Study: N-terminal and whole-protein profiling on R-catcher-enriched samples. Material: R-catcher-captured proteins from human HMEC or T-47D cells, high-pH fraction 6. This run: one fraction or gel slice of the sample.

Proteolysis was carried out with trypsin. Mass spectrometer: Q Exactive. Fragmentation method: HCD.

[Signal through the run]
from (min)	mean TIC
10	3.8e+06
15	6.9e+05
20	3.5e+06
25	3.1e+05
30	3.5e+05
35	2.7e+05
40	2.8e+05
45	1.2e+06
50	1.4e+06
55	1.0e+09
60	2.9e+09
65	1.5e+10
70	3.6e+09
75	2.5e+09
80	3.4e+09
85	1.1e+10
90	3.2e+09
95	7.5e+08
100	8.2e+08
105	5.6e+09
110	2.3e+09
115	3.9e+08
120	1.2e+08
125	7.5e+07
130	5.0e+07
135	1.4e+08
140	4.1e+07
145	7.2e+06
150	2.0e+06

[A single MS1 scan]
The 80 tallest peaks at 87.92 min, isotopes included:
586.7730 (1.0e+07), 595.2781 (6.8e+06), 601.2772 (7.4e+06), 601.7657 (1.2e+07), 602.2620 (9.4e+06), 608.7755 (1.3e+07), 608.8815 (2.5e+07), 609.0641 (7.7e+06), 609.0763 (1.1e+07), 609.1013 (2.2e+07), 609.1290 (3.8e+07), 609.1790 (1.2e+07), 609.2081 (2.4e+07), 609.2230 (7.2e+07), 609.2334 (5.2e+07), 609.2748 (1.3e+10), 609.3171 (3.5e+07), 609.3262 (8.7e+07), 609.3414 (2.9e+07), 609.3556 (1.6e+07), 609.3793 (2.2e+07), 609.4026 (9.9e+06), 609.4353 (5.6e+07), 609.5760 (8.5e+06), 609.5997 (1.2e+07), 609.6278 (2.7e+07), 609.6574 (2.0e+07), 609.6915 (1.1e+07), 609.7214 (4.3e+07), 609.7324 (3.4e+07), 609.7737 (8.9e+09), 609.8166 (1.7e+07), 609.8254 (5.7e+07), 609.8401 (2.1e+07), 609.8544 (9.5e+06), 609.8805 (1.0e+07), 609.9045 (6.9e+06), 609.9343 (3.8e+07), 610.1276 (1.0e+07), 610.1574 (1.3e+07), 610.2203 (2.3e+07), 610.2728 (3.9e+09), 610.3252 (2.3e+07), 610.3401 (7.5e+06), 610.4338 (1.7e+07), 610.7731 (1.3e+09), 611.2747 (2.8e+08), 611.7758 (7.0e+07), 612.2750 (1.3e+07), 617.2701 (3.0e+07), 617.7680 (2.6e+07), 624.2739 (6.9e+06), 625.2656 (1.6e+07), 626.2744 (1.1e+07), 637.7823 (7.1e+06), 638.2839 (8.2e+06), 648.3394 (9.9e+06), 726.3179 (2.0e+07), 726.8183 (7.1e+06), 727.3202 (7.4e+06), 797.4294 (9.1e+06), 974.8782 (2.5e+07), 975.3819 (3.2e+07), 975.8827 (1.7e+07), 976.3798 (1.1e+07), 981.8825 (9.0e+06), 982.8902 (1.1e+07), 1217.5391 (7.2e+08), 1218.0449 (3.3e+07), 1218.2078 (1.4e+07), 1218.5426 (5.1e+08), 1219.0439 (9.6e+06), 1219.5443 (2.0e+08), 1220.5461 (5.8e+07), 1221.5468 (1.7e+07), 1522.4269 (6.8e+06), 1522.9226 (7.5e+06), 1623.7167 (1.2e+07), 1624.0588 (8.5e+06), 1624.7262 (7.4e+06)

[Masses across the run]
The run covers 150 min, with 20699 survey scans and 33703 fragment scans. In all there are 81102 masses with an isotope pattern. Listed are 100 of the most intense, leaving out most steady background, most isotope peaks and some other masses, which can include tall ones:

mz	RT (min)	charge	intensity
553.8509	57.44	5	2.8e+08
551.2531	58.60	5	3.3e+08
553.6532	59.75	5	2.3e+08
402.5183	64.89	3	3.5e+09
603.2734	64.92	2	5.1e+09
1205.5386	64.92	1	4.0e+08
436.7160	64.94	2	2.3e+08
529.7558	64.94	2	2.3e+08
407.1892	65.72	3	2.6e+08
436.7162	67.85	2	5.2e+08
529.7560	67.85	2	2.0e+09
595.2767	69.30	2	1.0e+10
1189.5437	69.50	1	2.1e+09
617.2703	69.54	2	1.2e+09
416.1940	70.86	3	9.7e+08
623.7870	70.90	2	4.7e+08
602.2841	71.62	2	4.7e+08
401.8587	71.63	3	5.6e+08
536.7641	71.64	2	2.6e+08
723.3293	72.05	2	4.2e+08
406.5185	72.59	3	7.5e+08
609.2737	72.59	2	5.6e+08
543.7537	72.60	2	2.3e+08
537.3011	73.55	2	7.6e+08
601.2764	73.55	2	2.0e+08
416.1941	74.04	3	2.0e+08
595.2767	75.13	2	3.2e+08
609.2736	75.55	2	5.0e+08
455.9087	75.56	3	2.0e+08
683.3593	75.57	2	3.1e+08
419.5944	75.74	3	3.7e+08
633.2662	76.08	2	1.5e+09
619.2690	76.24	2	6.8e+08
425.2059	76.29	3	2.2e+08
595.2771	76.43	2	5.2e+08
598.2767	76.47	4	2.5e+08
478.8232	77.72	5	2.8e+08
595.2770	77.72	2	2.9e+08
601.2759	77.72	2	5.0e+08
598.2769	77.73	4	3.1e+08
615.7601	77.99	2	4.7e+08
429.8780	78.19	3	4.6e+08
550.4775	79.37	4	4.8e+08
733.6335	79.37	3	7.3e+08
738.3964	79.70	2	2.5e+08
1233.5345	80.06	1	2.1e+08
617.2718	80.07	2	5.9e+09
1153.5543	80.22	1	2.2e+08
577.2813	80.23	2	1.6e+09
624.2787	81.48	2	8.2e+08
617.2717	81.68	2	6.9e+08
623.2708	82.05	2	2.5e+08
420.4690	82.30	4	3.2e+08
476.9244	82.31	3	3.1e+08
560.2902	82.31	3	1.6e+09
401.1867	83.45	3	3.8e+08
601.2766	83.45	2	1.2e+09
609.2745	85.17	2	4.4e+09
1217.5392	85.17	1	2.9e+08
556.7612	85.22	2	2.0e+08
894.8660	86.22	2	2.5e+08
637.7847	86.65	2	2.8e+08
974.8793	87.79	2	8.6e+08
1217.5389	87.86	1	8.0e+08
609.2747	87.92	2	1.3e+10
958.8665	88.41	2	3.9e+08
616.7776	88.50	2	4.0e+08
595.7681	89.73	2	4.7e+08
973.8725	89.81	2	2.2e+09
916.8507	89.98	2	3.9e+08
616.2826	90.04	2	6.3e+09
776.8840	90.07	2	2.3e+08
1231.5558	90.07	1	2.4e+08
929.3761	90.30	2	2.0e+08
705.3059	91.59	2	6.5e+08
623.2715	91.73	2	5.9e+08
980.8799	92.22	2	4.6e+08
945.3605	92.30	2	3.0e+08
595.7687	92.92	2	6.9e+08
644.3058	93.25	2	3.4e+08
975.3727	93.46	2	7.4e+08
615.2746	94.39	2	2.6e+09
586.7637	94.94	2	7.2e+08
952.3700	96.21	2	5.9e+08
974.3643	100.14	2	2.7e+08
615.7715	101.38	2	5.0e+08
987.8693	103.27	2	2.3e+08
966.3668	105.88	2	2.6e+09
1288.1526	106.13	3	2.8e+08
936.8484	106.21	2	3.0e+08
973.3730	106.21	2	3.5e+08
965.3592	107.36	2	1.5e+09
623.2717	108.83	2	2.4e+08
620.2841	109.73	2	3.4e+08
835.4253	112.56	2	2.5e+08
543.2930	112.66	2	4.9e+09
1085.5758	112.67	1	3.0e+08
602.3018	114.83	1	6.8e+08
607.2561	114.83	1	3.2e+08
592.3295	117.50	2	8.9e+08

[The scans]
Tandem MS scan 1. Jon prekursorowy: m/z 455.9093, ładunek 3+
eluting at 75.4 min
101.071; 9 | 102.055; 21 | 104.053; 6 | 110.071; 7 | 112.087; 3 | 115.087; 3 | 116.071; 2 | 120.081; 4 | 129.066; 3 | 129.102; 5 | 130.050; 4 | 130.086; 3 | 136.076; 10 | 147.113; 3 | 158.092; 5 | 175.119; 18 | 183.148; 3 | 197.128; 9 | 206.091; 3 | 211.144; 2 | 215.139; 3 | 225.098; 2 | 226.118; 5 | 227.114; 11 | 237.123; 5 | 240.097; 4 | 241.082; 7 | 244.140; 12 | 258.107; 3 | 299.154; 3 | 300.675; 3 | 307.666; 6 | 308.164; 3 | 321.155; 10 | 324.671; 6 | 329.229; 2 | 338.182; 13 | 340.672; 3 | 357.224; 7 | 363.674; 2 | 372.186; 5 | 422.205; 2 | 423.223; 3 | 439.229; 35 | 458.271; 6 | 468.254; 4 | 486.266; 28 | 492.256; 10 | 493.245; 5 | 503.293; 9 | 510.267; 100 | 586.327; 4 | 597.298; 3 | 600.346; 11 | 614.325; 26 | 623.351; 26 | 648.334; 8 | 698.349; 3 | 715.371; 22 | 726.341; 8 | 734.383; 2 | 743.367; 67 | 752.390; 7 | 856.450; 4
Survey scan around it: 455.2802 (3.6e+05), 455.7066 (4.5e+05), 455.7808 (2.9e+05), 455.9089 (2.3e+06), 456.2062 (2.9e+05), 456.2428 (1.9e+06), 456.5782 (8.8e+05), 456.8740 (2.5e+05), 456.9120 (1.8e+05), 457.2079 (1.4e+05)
Annotation: 175.119 = y1+ +R; 338.182 = y2+ +Y; 439.229 = y3+ +T; 510.267 = y4+ +A; 623.351 = y5+ +I; 752.390 = y6+ +E; 244.140 = b2+ +SR; 357.224 = b3+ +L; 486.266 = b4+ +E; 614.325 = b5+ +Q; 307.666 = b5++; 743.367 = b6+ +E; 372.186 = b6++; 856.450 = b7+ +I; 158.092 = y1-NH3+; 321.155 = y2-NH3+; 422.205 = y3-NH3+; 492.256 = y4-H2O+; 493.245 = y4-NH3+; 734.383 = y6-H2O+; 227.114 = b2-NH3+; 468.254 = b4-H2O+; 597.298 = b5-NH3+; 299.154 = b5-NH3++; 726.341 = b6-NH3+; 363.674 = b6-NH3++; 329.229 = a3+; 458.271 = a4+; 586.327 = a5+; 715.371 = a6+; 240.097 = int(EQ-H2O); 258.107 = int(EQ); 101.071 = immonium Q; 102.055 = immonium E; 112.087 = immonium R-NH3; 136.076 = immonium Y
First choice: SRLEQEIATYR
Confidence: 99%

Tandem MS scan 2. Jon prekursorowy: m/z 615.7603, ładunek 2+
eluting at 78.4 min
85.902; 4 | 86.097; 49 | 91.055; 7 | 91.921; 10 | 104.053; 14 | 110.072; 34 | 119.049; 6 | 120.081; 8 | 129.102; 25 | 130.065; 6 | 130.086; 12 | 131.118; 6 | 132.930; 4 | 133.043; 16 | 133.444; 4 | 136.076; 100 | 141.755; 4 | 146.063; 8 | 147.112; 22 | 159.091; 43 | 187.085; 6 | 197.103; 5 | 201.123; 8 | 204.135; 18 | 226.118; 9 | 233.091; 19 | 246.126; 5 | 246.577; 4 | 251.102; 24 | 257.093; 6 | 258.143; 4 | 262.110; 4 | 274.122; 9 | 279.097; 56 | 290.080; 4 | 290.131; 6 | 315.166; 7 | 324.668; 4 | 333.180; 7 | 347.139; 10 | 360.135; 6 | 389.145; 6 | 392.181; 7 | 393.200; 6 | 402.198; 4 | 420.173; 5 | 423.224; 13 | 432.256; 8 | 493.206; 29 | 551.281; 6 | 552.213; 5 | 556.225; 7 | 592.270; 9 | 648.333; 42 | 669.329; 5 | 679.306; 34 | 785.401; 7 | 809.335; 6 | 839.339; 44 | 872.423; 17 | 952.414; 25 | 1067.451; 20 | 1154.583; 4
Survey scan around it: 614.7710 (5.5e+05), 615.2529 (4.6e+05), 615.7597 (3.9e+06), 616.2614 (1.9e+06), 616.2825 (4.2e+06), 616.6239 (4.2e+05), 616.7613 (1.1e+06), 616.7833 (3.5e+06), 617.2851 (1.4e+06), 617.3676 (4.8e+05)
Annotation: 147.112 = y1+ +K; 204.135 = y2+ +G; 333.180 = y3+ +E; 493.206 = y4+ +C(cam); 592.270 = y5+ +V; 679.306 = y6+ +S; 839.339 = y7+ +C(cam); 420.173 = y7++; 952.414 = y8+ +L; 1067.451 = y9+ +D; 279.097 = b2+ +YD; 392.181 = b3+ +L; 552.213 = b4+ +C(cam); 129.102 = y1-H2O+; 130.086 = y1-NH3+; 315.166 = y3-H2O+; 251.102 = a2+; 246.126 = int(LC(cam)-CO); 274.122 = int(LC(cam)); 290.080 = int(C(cam)E); 347.139 = int(C(cam)SV); 86.097 = immonium L/I; 133.043 = immonium C(cam); 136.076 = immonium Y
First choice: YDLC(cam)SVC(cam)EGK
Confidence: 99%

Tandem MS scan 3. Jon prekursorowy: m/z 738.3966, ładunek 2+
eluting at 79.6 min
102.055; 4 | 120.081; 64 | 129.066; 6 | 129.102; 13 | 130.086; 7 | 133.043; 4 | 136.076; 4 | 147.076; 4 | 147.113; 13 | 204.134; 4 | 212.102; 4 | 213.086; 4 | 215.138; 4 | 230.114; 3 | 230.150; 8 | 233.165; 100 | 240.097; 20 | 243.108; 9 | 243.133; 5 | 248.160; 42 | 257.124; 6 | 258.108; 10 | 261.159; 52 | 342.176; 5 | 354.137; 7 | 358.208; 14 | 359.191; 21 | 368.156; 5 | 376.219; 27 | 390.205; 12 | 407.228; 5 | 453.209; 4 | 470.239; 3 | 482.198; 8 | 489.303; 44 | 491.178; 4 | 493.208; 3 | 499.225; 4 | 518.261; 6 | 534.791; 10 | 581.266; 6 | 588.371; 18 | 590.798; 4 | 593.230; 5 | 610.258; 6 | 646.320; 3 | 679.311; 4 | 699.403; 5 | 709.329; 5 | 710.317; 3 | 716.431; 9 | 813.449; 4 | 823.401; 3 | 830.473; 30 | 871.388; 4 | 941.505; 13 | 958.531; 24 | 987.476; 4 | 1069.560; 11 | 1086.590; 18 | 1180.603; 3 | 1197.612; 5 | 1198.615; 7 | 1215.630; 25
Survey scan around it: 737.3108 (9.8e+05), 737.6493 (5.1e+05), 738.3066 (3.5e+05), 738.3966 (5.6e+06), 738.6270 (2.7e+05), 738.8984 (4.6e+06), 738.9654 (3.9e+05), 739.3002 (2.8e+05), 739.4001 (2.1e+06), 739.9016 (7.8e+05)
Annotation: 147.113 = y1+ +K; 248.160 = y2+ +T; 376.219 = y3+ +Q; 489.303 = y4+ +L; 588.371 = y5+ +V; 716.431 = y6+ +Q; 830.473 = y7+ +N; 958.531 = y8+ +Q; 1086.590 = y9+ +Q; 1215.630 = y10+ +E; 261.159 = b2+ +FL; 390.205 = b3+ +E; 518.261 = b4+ +Q; 646.320 = b5+ +Q; 129.102 = y1-H2O+; 130.086 = y1-NH3+; 230.150 = y2-H2O+; 358.208 = y3-H2O+; 359.191 = y3-NH3+; 699.403 = y6-NH3+; 813.449 = y7-NH3+; 407.228 = y7-NH3++; 941.505 = y8-NH3+; 1069.560 = y9-NH3+; 534.791 = y9-H2O++; 1197.612 = y10-H2O+; 1198.615 = y10-NH3+; 871.388 = b7-NH3+; 233.165 = a2+; 212.102 = int(QT-H2O); 215.138 = int(LE-CO); 230.114 = int(QT); 240.097 = int(EQ-H2O); 243.108 = int(QN); 243.133 = int(LE); 257.124 = int(QQ); 258.108 = int(EQ); 342.176 = int(NQV); 470.239 = int(QNQV); 499.225 = int(QQNQ); 102.055 = immonium E; 120.081 = immonium F
First choice: FLEQQNQVLQTK
Confidence: 99%

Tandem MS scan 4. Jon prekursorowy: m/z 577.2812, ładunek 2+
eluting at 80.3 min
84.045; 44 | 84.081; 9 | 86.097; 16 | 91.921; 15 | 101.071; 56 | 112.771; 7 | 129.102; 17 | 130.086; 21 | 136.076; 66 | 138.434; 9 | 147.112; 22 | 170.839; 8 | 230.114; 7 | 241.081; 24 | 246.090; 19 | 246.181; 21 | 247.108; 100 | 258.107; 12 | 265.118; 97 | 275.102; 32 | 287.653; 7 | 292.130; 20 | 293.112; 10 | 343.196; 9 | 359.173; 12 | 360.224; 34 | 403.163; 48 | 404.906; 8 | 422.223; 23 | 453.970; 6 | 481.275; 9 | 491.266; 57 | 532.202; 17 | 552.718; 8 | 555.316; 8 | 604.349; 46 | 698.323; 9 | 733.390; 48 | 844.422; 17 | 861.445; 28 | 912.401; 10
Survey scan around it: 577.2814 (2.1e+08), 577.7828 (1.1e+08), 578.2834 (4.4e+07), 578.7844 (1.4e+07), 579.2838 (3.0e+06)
Annotation: 147.112 = y1+ +K; 246.181 = y2+ +V; 360.224 = y3+ +N; 491.266 = y4+ +M; 604.349 = y5+ +L; 733.390 = y6+ +E; 861.445 = y7+ +Q; 293.112 = b2+ +EY; 129.102 = y1-H2O+; 130.086 = y1-NH3+; 343.196 = y3-NH3+; 844.422 = y7-NH3+; 422.223 = y7-H2O++; 275.102 = b2-H2O+; 403.163 = b3-H2O+; 532.202 = b4-H2O+; 265.118 = a2+; 230.114 = int(QE-CO); 246.090 = int(MN); 258.107 = int(QE); 292.130 = int(YQ); 359.173 = int(LMN); 84.045 = immonium E-H2O; 84.081 = immonium K-NH3; 86.097 = immonium L/I; 101.071 = immonium Q; 136.076 = immonium Y
First choice: EYQELMNVK
Confidence: 99%

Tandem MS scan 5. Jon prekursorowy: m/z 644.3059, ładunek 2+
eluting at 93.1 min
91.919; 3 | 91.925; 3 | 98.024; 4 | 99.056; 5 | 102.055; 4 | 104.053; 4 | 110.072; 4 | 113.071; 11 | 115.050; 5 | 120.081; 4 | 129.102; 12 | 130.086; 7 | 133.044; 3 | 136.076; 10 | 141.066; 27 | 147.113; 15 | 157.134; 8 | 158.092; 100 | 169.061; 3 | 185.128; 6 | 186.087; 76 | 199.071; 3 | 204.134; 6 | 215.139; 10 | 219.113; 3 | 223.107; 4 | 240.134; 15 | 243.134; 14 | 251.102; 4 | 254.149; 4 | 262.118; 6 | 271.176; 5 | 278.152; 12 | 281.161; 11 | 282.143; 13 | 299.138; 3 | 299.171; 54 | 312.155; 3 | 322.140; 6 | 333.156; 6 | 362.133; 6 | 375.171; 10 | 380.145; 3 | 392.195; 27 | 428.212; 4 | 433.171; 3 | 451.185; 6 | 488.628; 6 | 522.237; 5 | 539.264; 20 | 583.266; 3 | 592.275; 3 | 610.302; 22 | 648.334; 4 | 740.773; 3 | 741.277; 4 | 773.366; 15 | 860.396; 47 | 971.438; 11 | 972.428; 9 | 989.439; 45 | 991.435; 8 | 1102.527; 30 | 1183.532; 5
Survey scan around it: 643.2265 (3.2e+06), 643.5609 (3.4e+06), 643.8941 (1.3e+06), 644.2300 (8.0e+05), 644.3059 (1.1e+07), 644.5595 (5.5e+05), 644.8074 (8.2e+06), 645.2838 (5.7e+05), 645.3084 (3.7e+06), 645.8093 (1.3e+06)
Annotation: 147.113 = y1+ +K; 278.152 = y2+ +M; 392.195 = y3+ +N; 539.264 = y4+ +F; 610.302 = y5+ +A; 773.366 = y6+ +Y; 860.396 = y7+ +S; 989.439 = y8+ +E; 1102.527 = y9+ +L; 186.087 = b2+ +NA; 299.171 = b3+ +L; 428.212 = b4+ +E; 129.102 = y1-H2O+; 130.086 = y1-NH3+; 375.171 = y3-NH3+; 522.237 = y4-NH3+; 169.061 = b2-NH3+; 281.161 = b3-H2O+; 282.143 = b3-NH3+; 158.092 = a2+; 271.176 = a3+; 157.134 = int(AL-CO); 185.128 = int(AL); 215.139 = int(LE-CO); 219.113 = int(AF); 223.107 = int(SY-CO); 243.134 = int(LE); 251.102 = int(SY); 262.118 = int(FN); 322.140 = int(SYA); 333.156 = int(AFN); 362.133 = int(ESY-H2O); 380.145 = int(ESY); 451.185 = int(ESYA); 102.055 = immonium E; 104.053 = immonium M; 120.081 = immonium F; 136.076 = immonium Y
First choice: NALESYAFNMK
Confidence: 99%

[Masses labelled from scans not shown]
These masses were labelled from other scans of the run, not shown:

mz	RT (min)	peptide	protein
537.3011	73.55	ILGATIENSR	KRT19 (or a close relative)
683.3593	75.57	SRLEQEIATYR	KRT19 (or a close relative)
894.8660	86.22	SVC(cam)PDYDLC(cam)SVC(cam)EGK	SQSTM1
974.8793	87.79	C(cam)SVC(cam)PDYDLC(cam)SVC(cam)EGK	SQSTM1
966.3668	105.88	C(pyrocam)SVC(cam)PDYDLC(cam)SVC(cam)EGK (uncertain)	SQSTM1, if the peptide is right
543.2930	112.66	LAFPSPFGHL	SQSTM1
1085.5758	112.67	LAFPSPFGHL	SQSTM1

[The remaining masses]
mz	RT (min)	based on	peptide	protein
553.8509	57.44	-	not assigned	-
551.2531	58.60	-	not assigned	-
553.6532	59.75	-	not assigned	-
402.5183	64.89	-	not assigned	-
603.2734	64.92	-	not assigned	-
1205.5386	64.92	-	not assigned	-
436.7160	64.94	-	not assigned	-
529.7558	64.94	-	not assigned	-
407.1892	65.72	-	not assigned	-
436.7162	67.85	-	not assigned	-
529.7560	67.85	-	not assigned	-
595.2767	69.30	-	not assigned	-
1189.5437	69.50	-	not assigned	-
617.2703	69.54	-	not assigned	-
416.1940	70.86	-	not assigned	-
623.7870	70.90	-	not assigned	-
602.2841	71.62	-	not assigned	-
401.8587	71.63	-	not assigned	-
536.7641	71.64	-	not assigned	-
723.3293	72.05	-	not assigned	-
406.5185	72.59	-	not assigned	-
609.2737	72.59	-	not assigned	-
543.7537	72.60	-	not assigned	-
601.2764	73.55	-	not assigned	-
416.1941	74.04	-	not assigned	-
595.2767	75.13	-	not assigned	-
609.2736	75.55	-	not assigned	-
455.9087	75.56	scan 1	SRLEQEIATYR	KRT19 (or a close relative)
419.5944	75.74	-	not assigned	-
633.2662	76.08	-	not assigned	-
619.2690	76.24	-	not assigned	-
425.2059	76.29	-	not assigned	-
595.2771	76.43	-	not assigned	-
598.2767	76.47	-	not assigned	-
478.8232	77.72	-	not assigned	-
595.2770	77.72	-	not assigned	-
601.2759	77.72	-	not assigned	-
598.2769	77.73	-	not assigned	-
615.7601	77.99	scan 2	YDLC(cam)SVC(cam)EGK	SQSTM1
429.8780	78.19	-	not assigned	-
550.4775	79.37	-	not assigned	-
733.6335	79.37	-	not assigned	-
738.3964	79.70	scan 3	FLEQQNQVLQTK	KRT1 (or a close relative), a contaminant
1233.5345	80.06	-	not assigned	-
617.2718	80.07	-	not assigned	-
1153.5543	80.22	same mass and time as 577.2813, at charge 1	EYQELMNVK	KRT8 (or a close relative)
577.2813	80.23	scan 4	EYQELMNVK	KRT8 (or a close relative)
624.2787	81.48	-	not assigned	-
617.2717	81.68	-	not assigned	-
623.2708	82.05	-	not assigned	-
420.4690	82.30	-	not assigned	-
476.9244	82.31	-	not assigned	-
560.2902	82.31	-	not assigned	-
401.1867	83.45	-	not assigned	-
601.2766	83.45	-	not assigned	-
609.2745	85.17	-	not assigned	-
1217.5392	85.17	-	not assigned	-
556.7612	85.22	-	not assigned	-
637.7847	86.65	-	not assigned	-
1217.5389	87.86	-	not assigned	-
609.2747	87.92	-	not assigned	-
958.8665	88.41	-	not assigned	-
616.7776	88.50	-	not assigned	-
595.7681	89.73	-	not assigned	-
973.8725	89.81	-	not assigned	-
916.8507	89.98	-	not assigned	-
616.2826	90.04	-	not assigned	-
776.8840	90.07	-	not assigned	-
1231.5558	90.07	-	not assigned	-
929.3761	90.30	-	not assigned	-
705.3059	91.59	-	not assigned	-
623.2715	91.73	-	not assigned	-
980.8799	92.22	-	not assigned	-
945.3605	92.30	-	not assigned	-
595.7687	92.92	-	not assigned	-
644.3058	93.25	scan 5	NALESYAFNMK	HSPA1A (or a close relative)
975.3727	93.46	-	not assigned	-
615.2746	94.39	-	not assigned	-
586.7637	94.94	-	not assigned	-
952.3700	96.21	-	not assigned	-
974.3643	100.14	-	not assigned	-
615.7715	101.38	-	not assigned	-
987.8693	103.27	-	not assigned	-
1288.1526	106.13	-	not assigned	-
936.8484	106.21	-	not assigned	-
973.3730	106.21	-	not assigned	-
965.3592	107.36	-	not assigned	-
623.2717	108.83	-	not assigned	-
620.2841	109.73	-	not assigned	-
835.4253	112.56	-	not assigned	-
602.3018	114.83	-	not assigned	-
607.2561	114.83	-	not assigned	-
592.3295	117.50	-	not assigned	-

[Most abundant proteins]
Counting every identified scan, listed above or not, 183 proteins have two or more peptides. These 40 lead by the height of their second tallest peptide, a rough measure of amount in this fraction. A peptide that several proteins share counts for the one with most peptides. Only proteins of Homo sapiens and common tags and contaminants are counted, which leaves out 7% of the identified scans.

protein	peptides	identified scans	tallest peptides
Sequestosome-1 (SQSTM1, Q13501)	18	150	4.9e+09 2.6e+09 4.7e+08
Keratin, type I cytoskeletal 19 (KRT19, P08727)	21	46	7.6e+08 3.1e+08 7.9e+07
Keratin, type II cytoskeletal 1 (KRT1, P04264), a common contaminant	7	13	2.5e+08 1.6e+08 7.1e+07
Heat shock 70 kDa protein 1A (HSPA1A, P0DMV8)	10	18	3.4e+08 9.9e+07 4.3e+07
Methylcrotonoyl-CoA carboxylase beta chain, mitochondrial (MCCC2, Q9HCC0)	8	23	1.2e+08 9.7e+07 6.7e+07
Endoplasmic reticulum chaperone BiP (HSPA5, P11021)	8	12	1.0e+08 7.5e+07 4.7e+07
Keratin, type II cytoskeletal 8 (KRT8, P05787)	28	63	1.6e+09 7.1e+07 5.3e+07
Anterior gradient protein 2 homolog (AGR2, O95994)	7	21	1.1e+08 6.2e+07 4.5e+07
Ubiquitin-ribosomal protein eS31 fusion protein (RPS27A, P62979) (or a close relative)	4	8	5.8e+07 5.3e+07 1.4e+06
Heat shock protein beta-1 (HSPB1, P04792)	4	6	1.1e+08 4.4e+07 1.1e+07
Heterogeneous nuclear ribonucleoprotein M (HNRNPM, P52272)	7	12	5.2e+07 3.7e+07 1.6e+06
Glutamate dehydrogenase 1, mitochondrial (GLUD1, P00367)	8	16	4.2e+07 3.4e+07 7.2e+06
Keratin, type I cytoskeletal 18 (KRT18, P05783)	11	17	6.6e+07 3.0e+07 1.3e+07
Heat shock cognate 71 kDa protein (HSPA8, P11142)	4	10	7.6e+07 3.0e+07 4.8e+06
Palmitoyl-protein thioesterase ABHD10, mitochondrial (ABHD10, Q9NUJ1)	4	6	8.3e+07 2.1e+07 3.8e+05
Small ribosomal subunit protein uS7m (MRPS7, Q9Y2R9)	5	8	3.1e+07 1.6e+07 7.0e+06
Small ribosomal subunit protein uS2B (RPSA2, A0A8I5KQE6) (or a close relative)	2	3	1.3e+07 1.3e+07
Alpha-aminoadipic semialdehyde dehydrogenase (ALDH7A1, P49419)	5	7	1.4e+07 1.2e+07 1.1e+07
Transgelin-2 (TAGLN2, P37802)	2	2	2.0e+07 1.1e+07
Sortilin (SORT1, Q99523)	2	3	1.7e+07 1.0e+07
Pyruvate kinase PKM (PKM, P14618)	6	10	4.4e+07 9.9e+06 6.3e+06
Peroxiredoxin-4 (PRDX4, Q13162)	3	4	1.2e+07 9.1e+06 6.2e+06
Y-box-binding protein 1 (YBX1, P67809) (or a close relative)	2	2	9.7e+06 8.7e+06
Large ribosomal subunit protein uL22m (MRPL22, Q9NWU5)	3	4	1.0e+07 8.2e+06 3.7e+06
Heterogeneous nuclear ribonucleoprotein U (HNRNPU, Q00839)	2	3	1.4e+07 8.0e+06
Protein NipSnap homolog 3A (NIPSNAP3A, Q9UFN0)	5	9	1.8e+08 7.9e+06 1.2e+06
Transferrin receptor protein 1 (TFRC, P02786)	6	8	9.7e+06 7.8e+06 5.8e+06
Keratin, type I cytoskeletal 10 (KRT10, P13645), a common contaminant	3	3	1.2e+08 7.4e+06 1.0e+06
Large ribosomal subunit protein mL62 (MRPL58, Q14197)	2	3	1.0e+07 7.1e+06
Pre-mRNA-processing factor 19 (PRPF19, Q9UMS4)	3	4	7.7e+06 6.9e+06 5.7e+05
Keratin, type II cytoskeletal 7 (KRT7, P08729)	4	5	3.2e+07 6.3e+06 2.2e+06
Septin-9 (SEPTIN9, Q9UHD8)	4	4	1.3e+07 5.6e+06 9.0e+05
Acetyl-CoA carboxylase 1 (ACACA, Q13085)	8	11	5.4e+06 5.3e+06 3.1e+06
Mitochondrial-processing peptidase subunit beta (PMPCB, O75439)	2	2	6.4e+06 4.9e+06
2-oxoadipate dehydrogenase complex component E1 (DHTKD1, Q96HY7)	3	7	4.9e+06 4.8e+06 4.2e+05
Ribosomal oxygenase 1 (RIOX1, Q9H6W3)	3	4	8.6e+06 4.7e+06 1.7e+06
Small ribosomal subunit protein mS22 (MRPS22, P82650)	2	3	5.5e+06 4.7e+06
Cingulin (CGN, Q9P2M7)	2	2	7.1e+06 4.6e+06
Protein SET (SET, Q01105)	3	3	1.7e+07 4.1e+06 2.5e+06
Desmoplakin (DSP, P15924)	6	6	4.9e+06 4.0e+06 2.9e+06